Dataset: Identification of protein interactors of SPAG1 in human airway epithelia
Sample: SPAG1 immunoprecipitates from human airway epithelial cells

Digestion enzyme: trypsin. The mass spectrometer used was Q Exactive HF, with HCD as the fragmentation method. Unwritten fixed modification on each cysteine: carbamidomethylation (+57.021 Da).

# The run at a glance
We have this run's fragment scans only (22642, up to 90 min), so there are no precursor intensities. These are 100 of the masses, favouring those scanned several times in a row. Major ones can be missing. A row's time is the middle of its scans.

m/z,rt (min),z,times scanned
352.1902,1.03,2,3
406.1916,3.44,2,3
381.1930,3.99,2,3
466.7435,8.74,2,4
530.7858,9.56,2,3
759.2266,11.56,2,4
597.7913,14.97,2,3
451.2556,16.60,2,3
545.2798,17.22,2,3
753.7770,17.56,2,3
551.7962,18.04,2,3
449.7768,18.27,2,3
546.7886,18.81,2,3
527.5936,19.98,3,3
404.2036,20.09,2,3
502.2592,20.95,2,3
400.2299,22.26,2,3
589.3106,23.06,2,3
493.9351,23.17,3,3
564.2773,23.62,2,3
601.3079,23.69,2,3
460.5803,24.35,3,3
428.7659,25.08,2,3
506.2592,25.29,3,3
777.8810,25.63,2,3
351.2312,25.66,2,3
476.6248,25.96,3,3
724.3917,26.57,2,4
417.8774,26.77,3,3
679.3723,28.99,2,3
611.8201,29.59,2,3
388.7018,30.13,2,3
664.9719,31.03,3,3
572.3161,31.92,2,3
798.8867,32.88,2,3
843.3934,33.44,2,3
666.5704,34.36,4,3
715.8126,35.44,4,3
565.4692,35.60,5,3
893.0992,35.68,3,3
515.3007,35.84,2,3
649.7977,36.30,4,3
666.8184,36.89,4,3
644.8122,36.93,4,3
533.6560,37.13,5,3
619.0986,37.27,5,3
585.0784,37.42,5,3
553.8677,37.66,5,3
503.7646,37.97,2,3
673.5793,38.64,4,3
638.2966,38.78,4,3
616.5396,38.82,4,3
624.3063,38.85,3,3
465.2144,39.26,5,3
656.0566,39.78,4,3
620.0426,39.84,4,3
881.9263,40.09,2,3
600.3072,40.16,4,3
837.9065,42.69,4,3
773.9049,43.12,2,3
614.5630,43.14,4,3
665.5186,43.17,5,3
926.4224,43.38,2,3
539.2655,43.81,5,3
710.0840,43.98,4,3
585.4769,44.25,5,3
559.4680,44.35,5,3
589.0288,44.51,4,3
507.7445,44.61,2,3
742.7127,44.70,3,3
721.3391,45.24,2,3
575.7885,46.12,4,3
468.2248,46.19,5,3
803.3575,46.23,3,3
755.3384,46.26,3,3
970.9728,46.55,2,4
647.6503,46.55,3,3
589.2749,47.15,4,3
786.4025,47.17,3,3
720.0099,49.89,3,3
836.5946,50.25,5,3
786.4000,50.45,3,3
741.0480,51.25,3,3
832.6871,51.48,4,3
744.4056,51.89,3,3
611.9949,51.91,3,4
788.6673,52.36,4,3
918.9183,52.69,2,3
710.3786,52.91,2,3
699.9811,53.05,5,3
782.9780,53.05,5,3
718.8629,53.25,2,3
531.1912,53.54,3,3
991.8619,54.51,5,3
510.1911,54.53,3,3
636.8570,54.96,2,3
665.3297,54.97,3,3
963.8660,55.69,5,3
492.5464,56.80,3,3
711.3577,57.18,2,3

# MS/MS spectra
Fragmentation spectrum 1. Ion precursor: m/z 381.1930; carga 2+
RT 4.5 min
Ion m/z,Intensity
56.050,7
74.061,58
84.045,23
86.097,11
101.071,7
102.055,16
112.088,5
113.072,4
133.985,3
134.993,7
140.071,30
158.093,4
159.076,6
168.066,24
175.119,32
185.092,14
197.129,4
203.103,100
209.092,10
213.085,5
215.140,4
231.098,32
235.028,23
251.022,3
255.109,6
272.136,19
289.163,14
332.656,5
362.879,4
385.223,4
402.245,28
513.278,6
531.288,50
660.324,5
Proposed sequence: TEEAVGR, 98%
Ion assignments: a1 (74.061); imm. E-H2O (84.045); imm. E (102.055); imm. R-NH3 (112.088); y1-NH3 (158.093); y1 (175.119); a2 (203.103); b2-H2O (213.085); b2 (231.098); y4-NH3 (385.223); y4 (402.245); y5-H2O (513.278); y5 (531.288); y6 (660.324)

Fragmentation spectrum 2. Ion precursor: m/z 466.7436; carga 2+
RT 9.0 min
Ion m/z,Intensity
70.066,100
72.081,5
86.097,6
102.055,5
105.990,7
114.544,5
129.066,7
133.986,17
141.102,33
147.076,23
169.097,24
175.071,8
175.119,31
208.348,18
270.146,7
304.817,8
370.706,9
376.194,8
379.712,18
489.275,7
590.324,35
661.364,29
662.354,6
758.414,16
Proposed sequence: SSPATADKR, 99%
Ion assignments: imm. P (70.066); int. PA-CO (141.102); a2 (147.076); int. PA (169.097); b2 (175.071); y1 (175.119); int. PAT (270.146); y7-H2O(2+) (370.706); y7(2+) (379.712); y4 (489.275); y5 (590.324); y6 (661.364); y7 (758.414)

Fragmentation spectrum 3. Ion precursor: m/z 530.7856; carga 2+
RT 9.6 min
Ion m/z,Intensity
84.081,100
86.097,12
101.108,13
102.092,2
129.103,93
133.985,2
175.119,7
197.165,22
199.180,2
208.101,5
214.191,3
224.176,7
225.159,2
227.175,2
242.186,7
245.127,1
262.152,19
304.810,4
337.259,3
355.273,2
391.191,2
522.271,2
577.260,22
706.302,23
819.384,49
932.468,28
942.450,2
Proposed sequence: KLLEGEESR, 99%
Ion assignments: imm. K-NH3 (84.081); imm. L/I (86.097); a1 (101.108); y1 (175.119); int. LL-CO (199.180); a2 (214.191); b2-H2O (224.176); b2-NH3 (225.159); int. LL (227.175); b2 (242.186); y2-NH3 (245.127); y2 (262.152); b3-H2O (337.259); b3 (355.273); y3 (391.191); precursor-NH3(2+) (522.271); y5 (577.260); y6 (706.302); y7 (819.384); y8 (932.468)

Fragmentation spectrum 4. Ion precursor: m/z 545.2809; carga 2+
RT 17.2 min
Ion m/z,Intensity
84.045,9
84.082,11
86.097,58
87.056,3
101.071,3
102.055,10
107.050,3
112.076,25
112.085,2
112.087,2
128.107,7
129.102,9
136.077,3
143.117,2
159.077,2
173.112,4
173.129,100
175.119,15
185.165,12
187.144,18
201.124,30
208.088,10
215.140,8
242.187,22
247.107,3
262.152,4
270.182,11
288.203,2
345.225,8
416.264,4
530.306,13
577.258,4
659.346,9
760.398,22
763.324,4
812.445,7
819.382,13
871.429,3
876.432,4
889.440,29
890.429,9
Proposed sequence: SLETENAGLR, 99%
Ion assignments: imm. E-H2O (84.045); imm. L/I (86.097); imm. N (87.056); imm. E (102.055); imm. R-NH3 (112.087); a2 (173.129); y1 (175.119); b2 (201.124); y2 (288.203); y3 (345.225); y4 (416.264); y5 (530.306); y6 (659.346); y7 (760.398); y8-H2O (871.429); y8 (889.440)

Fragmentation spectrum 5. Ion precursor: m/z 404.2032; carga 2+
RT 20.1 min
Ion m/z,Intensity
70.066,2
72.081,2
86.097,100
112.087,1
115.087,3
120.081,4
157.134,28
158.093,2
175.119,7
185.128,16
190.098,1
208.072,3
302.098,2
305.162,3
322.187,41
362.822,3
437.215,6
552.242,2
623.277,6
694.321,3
Proposed sequence: LAADDFR, 99%
Ion assignments: imm. L/I (86.097); imm. R-NH3 (112.087); imm. F (120.081); a2 (157.134); y1-NH3 (158.093); y1 (175.119); b2 (185.128); int. ADD (302.098); y2-NH3 (305.162); y2 (322.187); y3 (437.215); y4 (552.242); y5 (623.277); y6 (694.321)

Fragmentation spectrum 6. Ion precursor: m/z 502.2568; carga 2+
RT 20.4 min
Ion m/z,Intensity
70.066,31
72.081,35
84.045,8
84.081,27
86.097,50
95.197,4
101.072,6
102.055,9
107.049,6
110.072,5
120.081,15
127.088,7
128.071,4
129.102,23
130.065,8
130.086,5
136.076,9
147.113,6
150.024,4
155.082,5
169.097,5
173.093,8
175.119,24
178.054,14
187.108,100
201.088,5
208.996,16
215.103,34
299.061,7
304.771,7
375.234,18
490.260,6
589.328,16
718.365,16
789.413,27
Proposed sequence: DVAEVDTVR, 99%
Ion assignments: imm. V (72.081); imm. E-H2O (84.045); imm. E (102.055); int. AE-CO (173.093); y1 (175.119); a2 (187.108); int. AE (201.088); b2 (215.103); y3 (375.234); y4 (490.260); y5 (589.328); y6 (718.365); y7 (789.413)

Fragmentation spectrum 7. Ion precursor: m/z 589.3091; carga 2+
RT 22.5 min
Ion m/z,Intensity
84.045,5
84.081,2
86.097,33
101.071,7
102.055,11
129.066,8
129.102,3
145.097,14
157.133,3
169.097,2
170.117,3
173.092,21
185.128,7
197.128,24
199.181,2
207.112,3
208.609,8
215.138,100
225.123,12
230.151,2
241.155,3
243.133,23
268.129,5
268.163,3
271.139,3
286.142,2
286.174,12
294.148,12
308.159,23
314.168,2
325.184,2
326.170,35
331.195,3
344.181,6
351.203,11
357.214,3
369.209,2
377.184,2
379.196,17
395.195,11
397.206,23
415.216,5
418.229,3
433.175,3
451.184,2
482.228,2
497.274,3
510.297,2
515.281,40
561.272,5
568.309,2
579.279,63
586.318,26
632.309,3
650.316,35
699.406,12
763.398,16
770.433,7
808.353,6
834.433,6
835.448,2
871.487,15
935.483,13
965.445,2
Proposed sequence: EITALAPSTM(ox)K, 99%
Ion assignments: imm. E-H2O (84.045); imm. K-NH3 (84.081); imm. L/I (86.097); a1 (102.055); y1-H2O (129.102); int. TA-CO (145.097); int. AL-CO (157.133); int. AP (169.097); int. TA (173.092); int. AL (185.128); a2 (215.138); b2-H2O (225.123); y2-CH4SO (230.151); b2 (243.133); int. ITA-H2O (268.163); int. ITA (286.174); y2 (294.148); b3-H2O (326.170); y3-CH4SO (331.195); b3 (344.181); int. TALA (357.214); int. LAPS (369.209); y3-H2O (377.184); y3 (395.195); b4-H2O (397.206); b4 (415.216); y4-CH4SO (418.229); int. PSTM(ox) (433.175); y4 (482.228); y5-CH4SO (515.281); y5-H2O (561.272); y5 (579.279); y6-CH4SO (586.318); y6-H2O (632.309); y6 (650.316); y7-CH4SO (699.406); y7 (763.398); y8-CH4SO (770.433); y8 (834.433); y9-CH4SO (871.487); y9 (935.483)

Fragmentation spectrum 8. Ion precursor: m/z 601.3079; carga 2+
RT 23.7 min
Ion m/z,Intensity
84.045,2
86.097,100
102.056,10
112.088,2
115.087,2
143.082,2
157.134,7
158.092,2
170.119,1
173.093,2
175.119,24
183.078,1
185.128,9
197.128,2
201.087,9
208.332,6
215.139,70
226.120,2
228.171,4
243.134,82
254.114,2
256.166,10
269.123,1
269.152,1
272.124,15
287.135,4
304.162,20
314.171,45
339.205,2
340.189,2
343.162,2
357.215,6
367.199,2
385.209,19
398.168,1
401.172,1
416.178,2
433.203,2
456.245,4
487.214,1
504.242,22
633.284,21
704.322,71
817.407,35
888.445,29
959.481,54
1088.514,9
Proposed sequence: LEAAIAEAEER, 99%
Ion assignments: imm. E-H2O (84.045); imm. L/I (86.097); imm. E (102.056); imm. R-NH3 (112.088); int. AA-CO (115.087); int. AA (143.082); int. AI-CO (157.134); y1-NH3 (158.092); int. EA-CO (173.093); y1 (175.119); int. EA-H2O (183.078); int. AI (185.128); int. EA (201.087); a2 (215.139); b2 (243.134); int. EAA-H2O (254.114); int. AAI (256.166); int. EAA (272.124); y2-NH3 (287.135); y2 (304.162); b3 (314.171); a4 (357.215); b4-H2O (367.199); b4 (385.209); y3-NH3 (416.178); y3 (433.203); y4-NH3 (487.214); y4 (504.242); y5 (633.284); y6 (704.322); y7 (817.407); y8 (888.445); y9 (959.481); y10 (1088.514)

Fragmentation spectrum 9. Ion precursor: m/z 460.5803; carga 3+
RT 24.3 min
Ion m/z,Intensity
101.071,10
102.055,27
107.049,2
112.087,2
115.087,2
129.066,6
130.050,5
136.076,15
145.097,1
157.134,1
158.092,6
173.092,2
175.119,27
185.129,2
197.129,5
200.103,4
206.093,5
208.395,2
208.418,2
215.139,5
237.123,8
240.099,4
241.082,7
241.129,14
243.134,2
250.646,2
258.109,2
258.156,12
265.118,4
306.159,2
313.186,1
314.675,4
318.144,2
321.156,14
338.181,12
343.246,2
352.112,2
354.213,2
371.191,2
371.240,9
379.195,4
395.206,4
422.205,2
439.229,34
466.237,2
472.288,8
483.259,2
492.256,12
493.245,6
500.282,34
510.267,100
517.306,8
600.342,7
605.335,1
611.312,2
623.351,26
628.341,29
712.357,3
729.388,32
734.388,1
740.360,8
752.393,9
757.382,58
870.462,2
Proposed sequence: TRLEQEIATYR, 99%
Ion assignments: imm. Q (101.071); imm. E (102.055); imm. R-NH3 (112.087); imm. Y (136.076); int. AT-CO (145.097); int. IA-CO (157.134); y1-NH3 (158.092); int. AT (173.092); y1 (175.119); int. IA (185.129); int. LE-CO (215.139); int. TY-CO (237.123); int. EQ-H2O (240.099); b2-NH3 (241.129); int. LE (243.134); b4(2+) (250.646); int. EQ (258.109); b2 (258.156); int. TY (265.118); b5-NH3(2+) (306.159); b5(2+) (314.675); y2-NH3 (321.156); y2 (338.181); a3 (343.246); b3-NH3 (354.213); int. LEQ (371.191); b3 (371.240); b6(2+) (379.195); y3-NH3 (422.205); y3 (439.229); a4 (472.288); b4-NH3 (483.259); y4-H2O (492.256); y4-NH3 (493.245); b4 (500.282); y4 (510.267); a5 (600.342); y5-H2O (605.335); b5-NH3 (611.312); y5 (623.351); b5 (628.341); a6 (729.388); y6-H2O (734.388); b6-NH3 (740.360); y6 (752.393); b6 (757.382); b7 (870.462)

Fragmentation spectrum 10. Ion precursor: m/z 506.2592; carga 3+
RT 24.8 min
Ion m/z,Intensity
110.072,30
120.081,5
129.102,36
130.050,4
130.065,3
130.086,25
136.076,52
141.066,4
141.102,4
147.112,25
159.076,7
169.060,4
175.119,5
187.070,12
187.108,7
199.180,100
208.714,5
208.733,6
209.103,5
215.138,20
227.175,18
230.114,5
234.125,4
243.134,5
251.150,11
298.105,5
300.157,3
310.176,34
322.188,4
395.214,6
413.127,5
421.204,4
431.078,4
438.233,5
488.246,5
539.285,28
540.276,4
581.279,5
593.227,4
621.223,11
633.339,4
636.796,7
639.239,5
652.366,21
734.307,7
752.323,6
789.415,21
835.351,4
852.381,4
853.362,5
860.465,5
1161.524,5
Proposed sequence: LLEGEDAHLTQYK, 99%
Ion assignments: imm. H (110.072); y1-H2O (129.102); y1-NH3 (130.086); imm. Y (136.076); y1 (147.112); int. EG-CO (159.076); int. EG-H2O (169.060); int. EG (187.070); a2 (199.180); int. AH (209.103); int. LT (215.138); b2 (227.175); int. TQ (230.114); int. LE (243.134); int. HL (251.150); int. LEG (300.157); y2 (310.176); int. AHL (322.188); y6(2+) (395.214); y3-NH3 (421.204); y3 (438.233); y8(2+) (488.246); y4 (539.285); b10(2+) (540.276); y10(2+) (581.279); y11-H2O(2+) (636.796); y5 (652.366); y6 (789.415); y7 (860.465)

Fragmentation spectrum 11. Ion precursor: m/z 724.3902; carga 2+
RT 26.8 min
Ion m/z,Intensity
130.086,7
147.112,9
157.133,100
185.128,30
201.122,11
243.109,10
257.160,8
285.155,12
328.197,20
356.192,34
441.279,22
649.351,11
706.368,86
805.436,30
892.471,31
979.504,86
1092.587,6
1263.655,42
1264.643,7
Proposed sequence: AIGGGLSSVGGGSSTIK, 99%
Ion assignments: y1-NH3 (130.086); y1 (147.112); a2 (157.133); b2 (185.128); int. LS (201.122); int. IGGG (285.155); a5 (328.197); b5 (356.192); y7 (649.351); y8 (706.368); y9 (805.436); y10 (892.471); y11 (979.504); y12 (1092.587); y15 (1263.655)

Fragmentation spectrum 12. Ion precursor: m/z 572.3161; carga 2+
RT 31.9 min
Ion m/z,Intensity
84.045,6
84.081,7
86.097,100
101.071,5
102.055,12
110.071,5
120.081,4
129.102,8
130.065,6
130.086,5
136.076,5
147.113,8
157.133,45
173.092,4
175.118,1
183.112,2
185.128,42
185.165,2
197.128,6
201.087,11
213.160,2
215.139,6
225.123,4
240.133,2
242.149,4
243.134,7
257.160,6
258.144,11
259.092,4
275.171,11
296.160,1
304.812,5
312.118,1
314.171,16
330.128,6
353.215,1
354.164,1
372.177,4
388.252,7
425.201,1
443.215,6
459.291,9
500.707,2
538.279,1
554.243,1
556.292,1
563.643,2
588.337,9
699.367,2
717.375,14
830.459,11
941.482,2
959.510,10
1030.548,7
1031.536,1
Proposed sequence: LAELEEALQK, 99%
Ion assignments: imm. E-H2O (84.045); imm. K-NH3 (84.081); imm. L/I (86.097); imm. Q (101.071); imm. E (102.055); y1-H2O (129.102); y1-NH3 (130.086); y1 (147.113); a2 (157.133); int. AE-CO (173.092); b2 (185.128); int. AE (201.087); int. EL-CO (215.139); int. EL-H2O (225.123); int. LQ (242.149); int. EL (243.134); y2-H2O (257.160); y2-NH3 (258.144); int. EE (259.092); y2 (275.171); b3-H2O (296.160); int. EEA-H2O (312.118); b3 (314.171); int. EEA (330.128); int. ELE-H2O (354.164); int. ELE (372.177); y3 (388.252); int. AELE (443.215); y4 (459.291); b5-H2O (538.279); b5 (556.292); y5 (588.337); y6-H2O (699.367); y6 (717.375); y7 (830.459); y8-H2O (941.482); y8 (959.510); y9 (1030.548)

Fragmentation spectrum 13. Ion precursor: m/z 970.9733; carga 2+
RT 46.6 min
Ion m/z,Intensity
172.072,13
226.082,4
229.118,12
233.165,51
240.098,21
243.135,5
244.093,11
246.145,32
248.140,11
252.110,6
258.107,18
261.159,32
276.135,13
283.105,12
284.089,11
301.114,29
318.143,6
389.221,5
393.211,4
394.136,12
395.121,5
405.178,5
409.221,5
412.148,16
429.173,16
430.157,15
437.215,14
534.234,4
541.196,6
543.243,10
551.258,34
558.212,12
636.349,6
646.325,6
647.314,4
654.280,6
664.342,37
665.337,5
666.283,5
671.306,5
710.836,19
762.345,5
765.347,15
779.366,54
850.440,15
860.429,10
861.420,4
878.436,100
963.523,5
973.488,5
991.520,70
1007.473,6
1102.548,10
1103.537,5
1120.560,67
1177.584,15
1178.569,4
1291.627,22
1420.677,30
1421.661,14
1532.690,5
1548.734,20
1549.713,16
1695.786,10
Proposed sequence: LGEHNIDVLEGNEQFIN, 99%
Ion assignments: int. GN (172.072); int. NE-H2O (226.082); y2-NH3 (229.118); int. FI-CO (233.165); int. EQ-H2O (240.098); int. LE (243.135); int. NE (244.093); y2 (246.145); int. QF-CO (248.140); int. HN (252.110); int. EQ (258.107); int. FI (261.159); int. QF (276.135); int. EGN-H2O (283.105); int. EGN (301.114); int. QFI (389.221); y3 (393.211); int. EQF (405.178); a4 (409.221); int. GNEQ (429.173); int. EGNE (430.157); b4 (437.215); b5-NH3 (534.234); b5 (551.258); a6 (636.349); b12(2+) (646.325); b6-NH3 (647.314); b6 (664.342); b13(2+) (710.836); b7-NH3 (762.345); b7 (779.366); a8 (850.440); b8-H2O (860.429); b8-NH3 (861.420); b8 (878.436); a9 (963.523); b9 (991.520); b10-H2O (1102.548); b10-NH3 (1103.537); b10 (1120.560); b11 (1177.584); b12 (1291.627); b13 (1420.677); b14 (1548.734); b15 (1695.786)

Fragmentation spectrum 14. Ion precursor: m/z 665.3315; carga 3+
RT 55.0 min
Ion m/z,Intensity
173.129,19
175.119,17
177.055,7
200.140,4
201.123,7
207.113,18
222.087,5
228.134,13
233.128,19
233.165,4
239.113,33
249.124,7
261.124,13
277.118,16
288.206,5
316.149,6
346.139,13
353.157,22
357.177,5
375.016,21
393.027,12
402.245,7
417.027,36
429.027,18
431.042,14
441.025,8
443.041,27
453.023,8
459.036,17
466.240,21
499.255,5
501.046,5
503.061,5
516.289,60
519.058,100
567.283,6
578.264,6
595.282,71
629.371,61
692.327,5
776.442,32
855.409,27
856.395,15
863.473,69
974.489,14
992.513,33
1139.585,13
Proposed sequence: THNLEPYFESFINNLR, 99%
Ion assignments: y1 (175.119); int. NL-CO (200.140); int. NL (228.134); int. PY-CO (233.128); b2 (239.113); int. FE-CO (249.124); int. PY (261.124); int. FE (277.118); y2 (288.206); b3 (353.157); int. NLE (357.177); y3 (402.245); b4 (466.240); y4 (516.289); b5 (595.282); y5 (629.371); y6 (776.442); y7 (863.473); y8 (992.513); y9 (1139.585)

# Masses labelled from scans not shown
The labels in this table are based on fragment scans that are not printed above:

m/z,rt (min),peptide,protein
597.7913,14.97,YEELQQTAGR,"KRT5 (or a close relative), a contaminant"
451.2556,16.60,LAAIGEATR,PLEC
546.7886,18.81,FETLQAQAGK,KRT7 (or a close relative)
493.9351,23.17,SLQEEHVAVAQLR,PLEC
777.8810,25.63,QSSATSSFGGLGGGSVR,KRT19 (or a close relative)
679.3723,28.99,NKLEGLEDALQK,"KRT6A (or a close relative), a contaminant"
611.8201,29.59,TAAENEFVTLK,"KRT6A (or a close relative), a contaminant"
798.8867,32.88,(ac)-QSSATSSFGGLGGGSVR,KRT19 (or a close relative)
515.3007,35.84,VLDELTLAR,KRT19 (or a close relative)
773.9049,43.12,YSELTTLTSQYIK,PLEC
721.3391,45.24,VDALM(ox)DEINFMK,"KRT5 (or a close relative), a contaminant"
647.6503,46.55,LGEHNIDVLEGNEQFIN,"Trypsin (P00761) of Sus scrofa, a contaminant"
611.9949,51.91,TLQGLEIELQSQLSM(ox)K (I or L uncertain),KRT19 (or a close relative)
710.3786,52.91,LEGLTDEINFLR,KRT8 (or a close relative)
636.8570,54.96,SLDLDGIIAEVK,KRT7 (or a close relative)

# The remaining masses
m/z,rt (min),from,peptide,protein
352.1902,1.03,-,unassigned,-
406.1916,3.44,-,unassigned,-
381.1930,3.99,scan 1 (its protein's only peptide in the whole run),TEEAVGR,PPP6R2 (rests on one peptide)
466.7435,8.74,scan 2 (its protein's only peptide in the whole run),SSPATADKR,SHROOM3 (rests on one peptide)
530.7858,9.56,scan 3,KLLEGEESR,KRT8 (or a close relative)
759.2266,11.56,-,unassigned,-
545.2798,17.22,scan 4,SLETENAGLR,LMNA
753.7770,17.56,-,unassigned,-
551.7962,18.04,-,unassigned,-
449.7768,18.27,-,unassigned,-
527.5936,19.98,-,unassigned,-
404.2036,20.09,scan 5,LAADDFR,KRT19 (or a close relative)
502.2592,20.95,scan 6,DVAEVDTVR,PLEC
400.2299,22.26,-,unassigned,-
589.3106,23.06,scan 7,EITALAPSTM(ox)K,ACTG1 (or a close relative)
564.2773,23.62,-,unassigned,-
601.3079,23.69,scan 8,LEAAIAEAEER,KRT7 (or a close relative)
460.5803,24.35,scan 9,TRLEQEIATYR,"KRT14 (or a close relative), a contaminant"
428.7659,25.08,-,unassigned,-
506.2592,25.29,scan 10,LLEGEDAHLTQYK,"KRT17 (or a close relative), a contaminant"
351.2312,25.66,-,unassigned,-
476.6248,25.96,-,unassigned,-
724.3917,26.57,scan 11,AIGGGLSSVGGGSSTIK,"KRT6A (or a close relative), a contaminant"
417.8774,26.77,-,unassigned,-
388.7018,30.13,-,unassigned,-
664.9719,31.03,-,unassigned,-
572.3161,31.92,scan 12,LAELEEALQK,"KRT5 (or a close relative), a contaminant"
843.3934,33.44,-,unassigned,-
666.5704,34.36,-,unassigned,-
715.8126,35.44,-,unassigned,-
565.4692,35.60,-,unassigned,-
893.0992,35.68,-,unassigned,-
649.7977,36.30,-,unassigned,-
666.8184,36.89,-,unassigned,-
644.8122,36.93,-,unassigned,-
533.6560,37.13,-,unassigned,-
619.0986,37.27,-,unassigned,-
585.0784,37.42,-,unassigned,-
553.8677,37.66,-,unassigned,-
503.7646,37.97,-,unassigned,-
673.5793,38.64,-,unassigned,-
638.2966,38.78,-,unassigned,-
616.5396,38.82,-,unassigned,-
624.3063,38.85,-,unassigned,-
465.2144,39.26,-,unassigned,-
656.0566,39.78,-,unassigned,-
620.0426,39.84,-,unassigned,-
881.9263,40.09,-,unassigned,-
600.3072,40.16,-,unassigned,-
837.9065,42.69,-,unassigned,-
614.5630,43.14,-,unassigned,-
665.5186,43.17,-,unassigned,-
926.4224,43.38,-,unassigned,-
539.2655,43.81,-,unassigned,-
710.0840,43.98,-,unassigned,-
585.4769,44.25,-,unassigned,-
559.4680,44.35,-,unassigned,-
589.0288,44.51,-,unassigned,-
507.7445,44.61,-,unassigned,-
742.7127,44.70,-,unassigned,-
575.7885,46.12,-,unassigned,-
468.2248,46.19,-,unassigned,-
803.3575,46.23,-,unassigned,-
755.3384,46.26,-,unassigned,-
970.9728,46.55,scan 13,LGEHNIDVLEGNEQFIN,"Trypsin (P00761) of Sus scrofa, a contaminant"
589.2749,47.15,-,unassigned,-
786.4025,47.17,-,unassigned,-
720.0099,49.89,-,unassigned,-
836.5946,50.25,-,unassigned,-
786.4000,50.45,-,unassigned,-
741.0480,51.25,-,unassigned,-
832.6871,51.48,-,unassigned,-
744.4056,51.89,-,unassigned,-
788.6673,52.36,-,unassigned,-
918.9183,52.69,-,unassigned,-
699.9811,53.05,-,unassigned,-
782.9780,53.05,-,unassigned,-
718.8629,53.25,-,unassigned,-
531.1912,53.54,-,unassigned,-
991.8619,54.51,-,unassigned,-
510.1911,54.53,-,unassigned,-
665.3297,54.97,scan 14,THNLEPYFESFINNLR,"KRT1 (or a close relative), a contaminant"
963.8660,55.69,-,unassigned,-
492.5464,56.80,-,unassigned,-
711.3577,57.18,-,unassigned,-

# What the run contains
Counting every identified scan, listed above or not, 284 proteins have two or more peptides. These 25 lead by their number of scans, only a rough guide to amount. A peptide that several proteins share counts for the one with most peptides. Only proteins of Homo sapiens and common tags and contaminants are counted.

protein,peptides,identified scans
"Plectin (PLEC, Q15149)",269,410
"Trypsin (P00761, Sus scrofa), a common contaminant",20,183
"Keratin, type I cytoskeletal 19 (KRT19, P08727)",46,136
"Spectrin alpha chain, non-erythrocytic 1 (SPTAN1, Q13813)",81,87
"Spectrin beta chain, non-erythrocytic 1 (SPTBN1, Q01082)",71,81
"Keratin, type II cytoskeletal 7 (KRT7, P08729)",30,74
"Keratin, type II cytoskeletal 5 (KRT5, P13647), a common contaminant",31,63
"Actin, cytoplasmic 2 (ACTG1, P63261)",25,63
"Keratin, type II cytoskeletal 8 (KRT8, P05787)",28,55
"Desmoplakin (DSP, P15924)",52,53
"Myosin-9 (MYH9, P35579)",47,53
"Keratin, type II cytoskeletal 6A (KRT6A, P02538), a common contaminant",23,47
"Keratin, type II cytoskeletal 2 epidermal (KRT2, P35908), a common contaminant",32,45
"Keratin, type II cytoskeletal 1 (KRT1, P04264), a common contaminant",27,41
"Periplakin (PPL, O60437)",37,38
"Filamin-B (FLNB, O75369)",36,37
"Keratin, type I cytoskeletal 18 (KRT18, P05783)",25,36
"Neuroblast differentiation-associated protein AHNAK (AHNAK, Q09666)",30,33
"LIM domain only protein 7 (LMO7, Q8WWI1)",27,30
"Keratin, type I cytoskeletal 10 (KRT10, P13645), a common contaminant",21,30
"Keratin, type I cytoskeletal 17 (KRT17, Q04695), a common contaminant",17,29
"Keratin, type I cytoskeletal 14 (KRT14, P02533), a common contaminant",12,29
"Scm-like with four MBT domains protein 1 (SFMBT1, Q9UHJ3)",27,28
"Heat shock cognate 71 kDa protein (HSPA8, P11142)",21,28
"LIM domain and actin-binding protein 1 (LIMA1, Q9UHB6)",22,27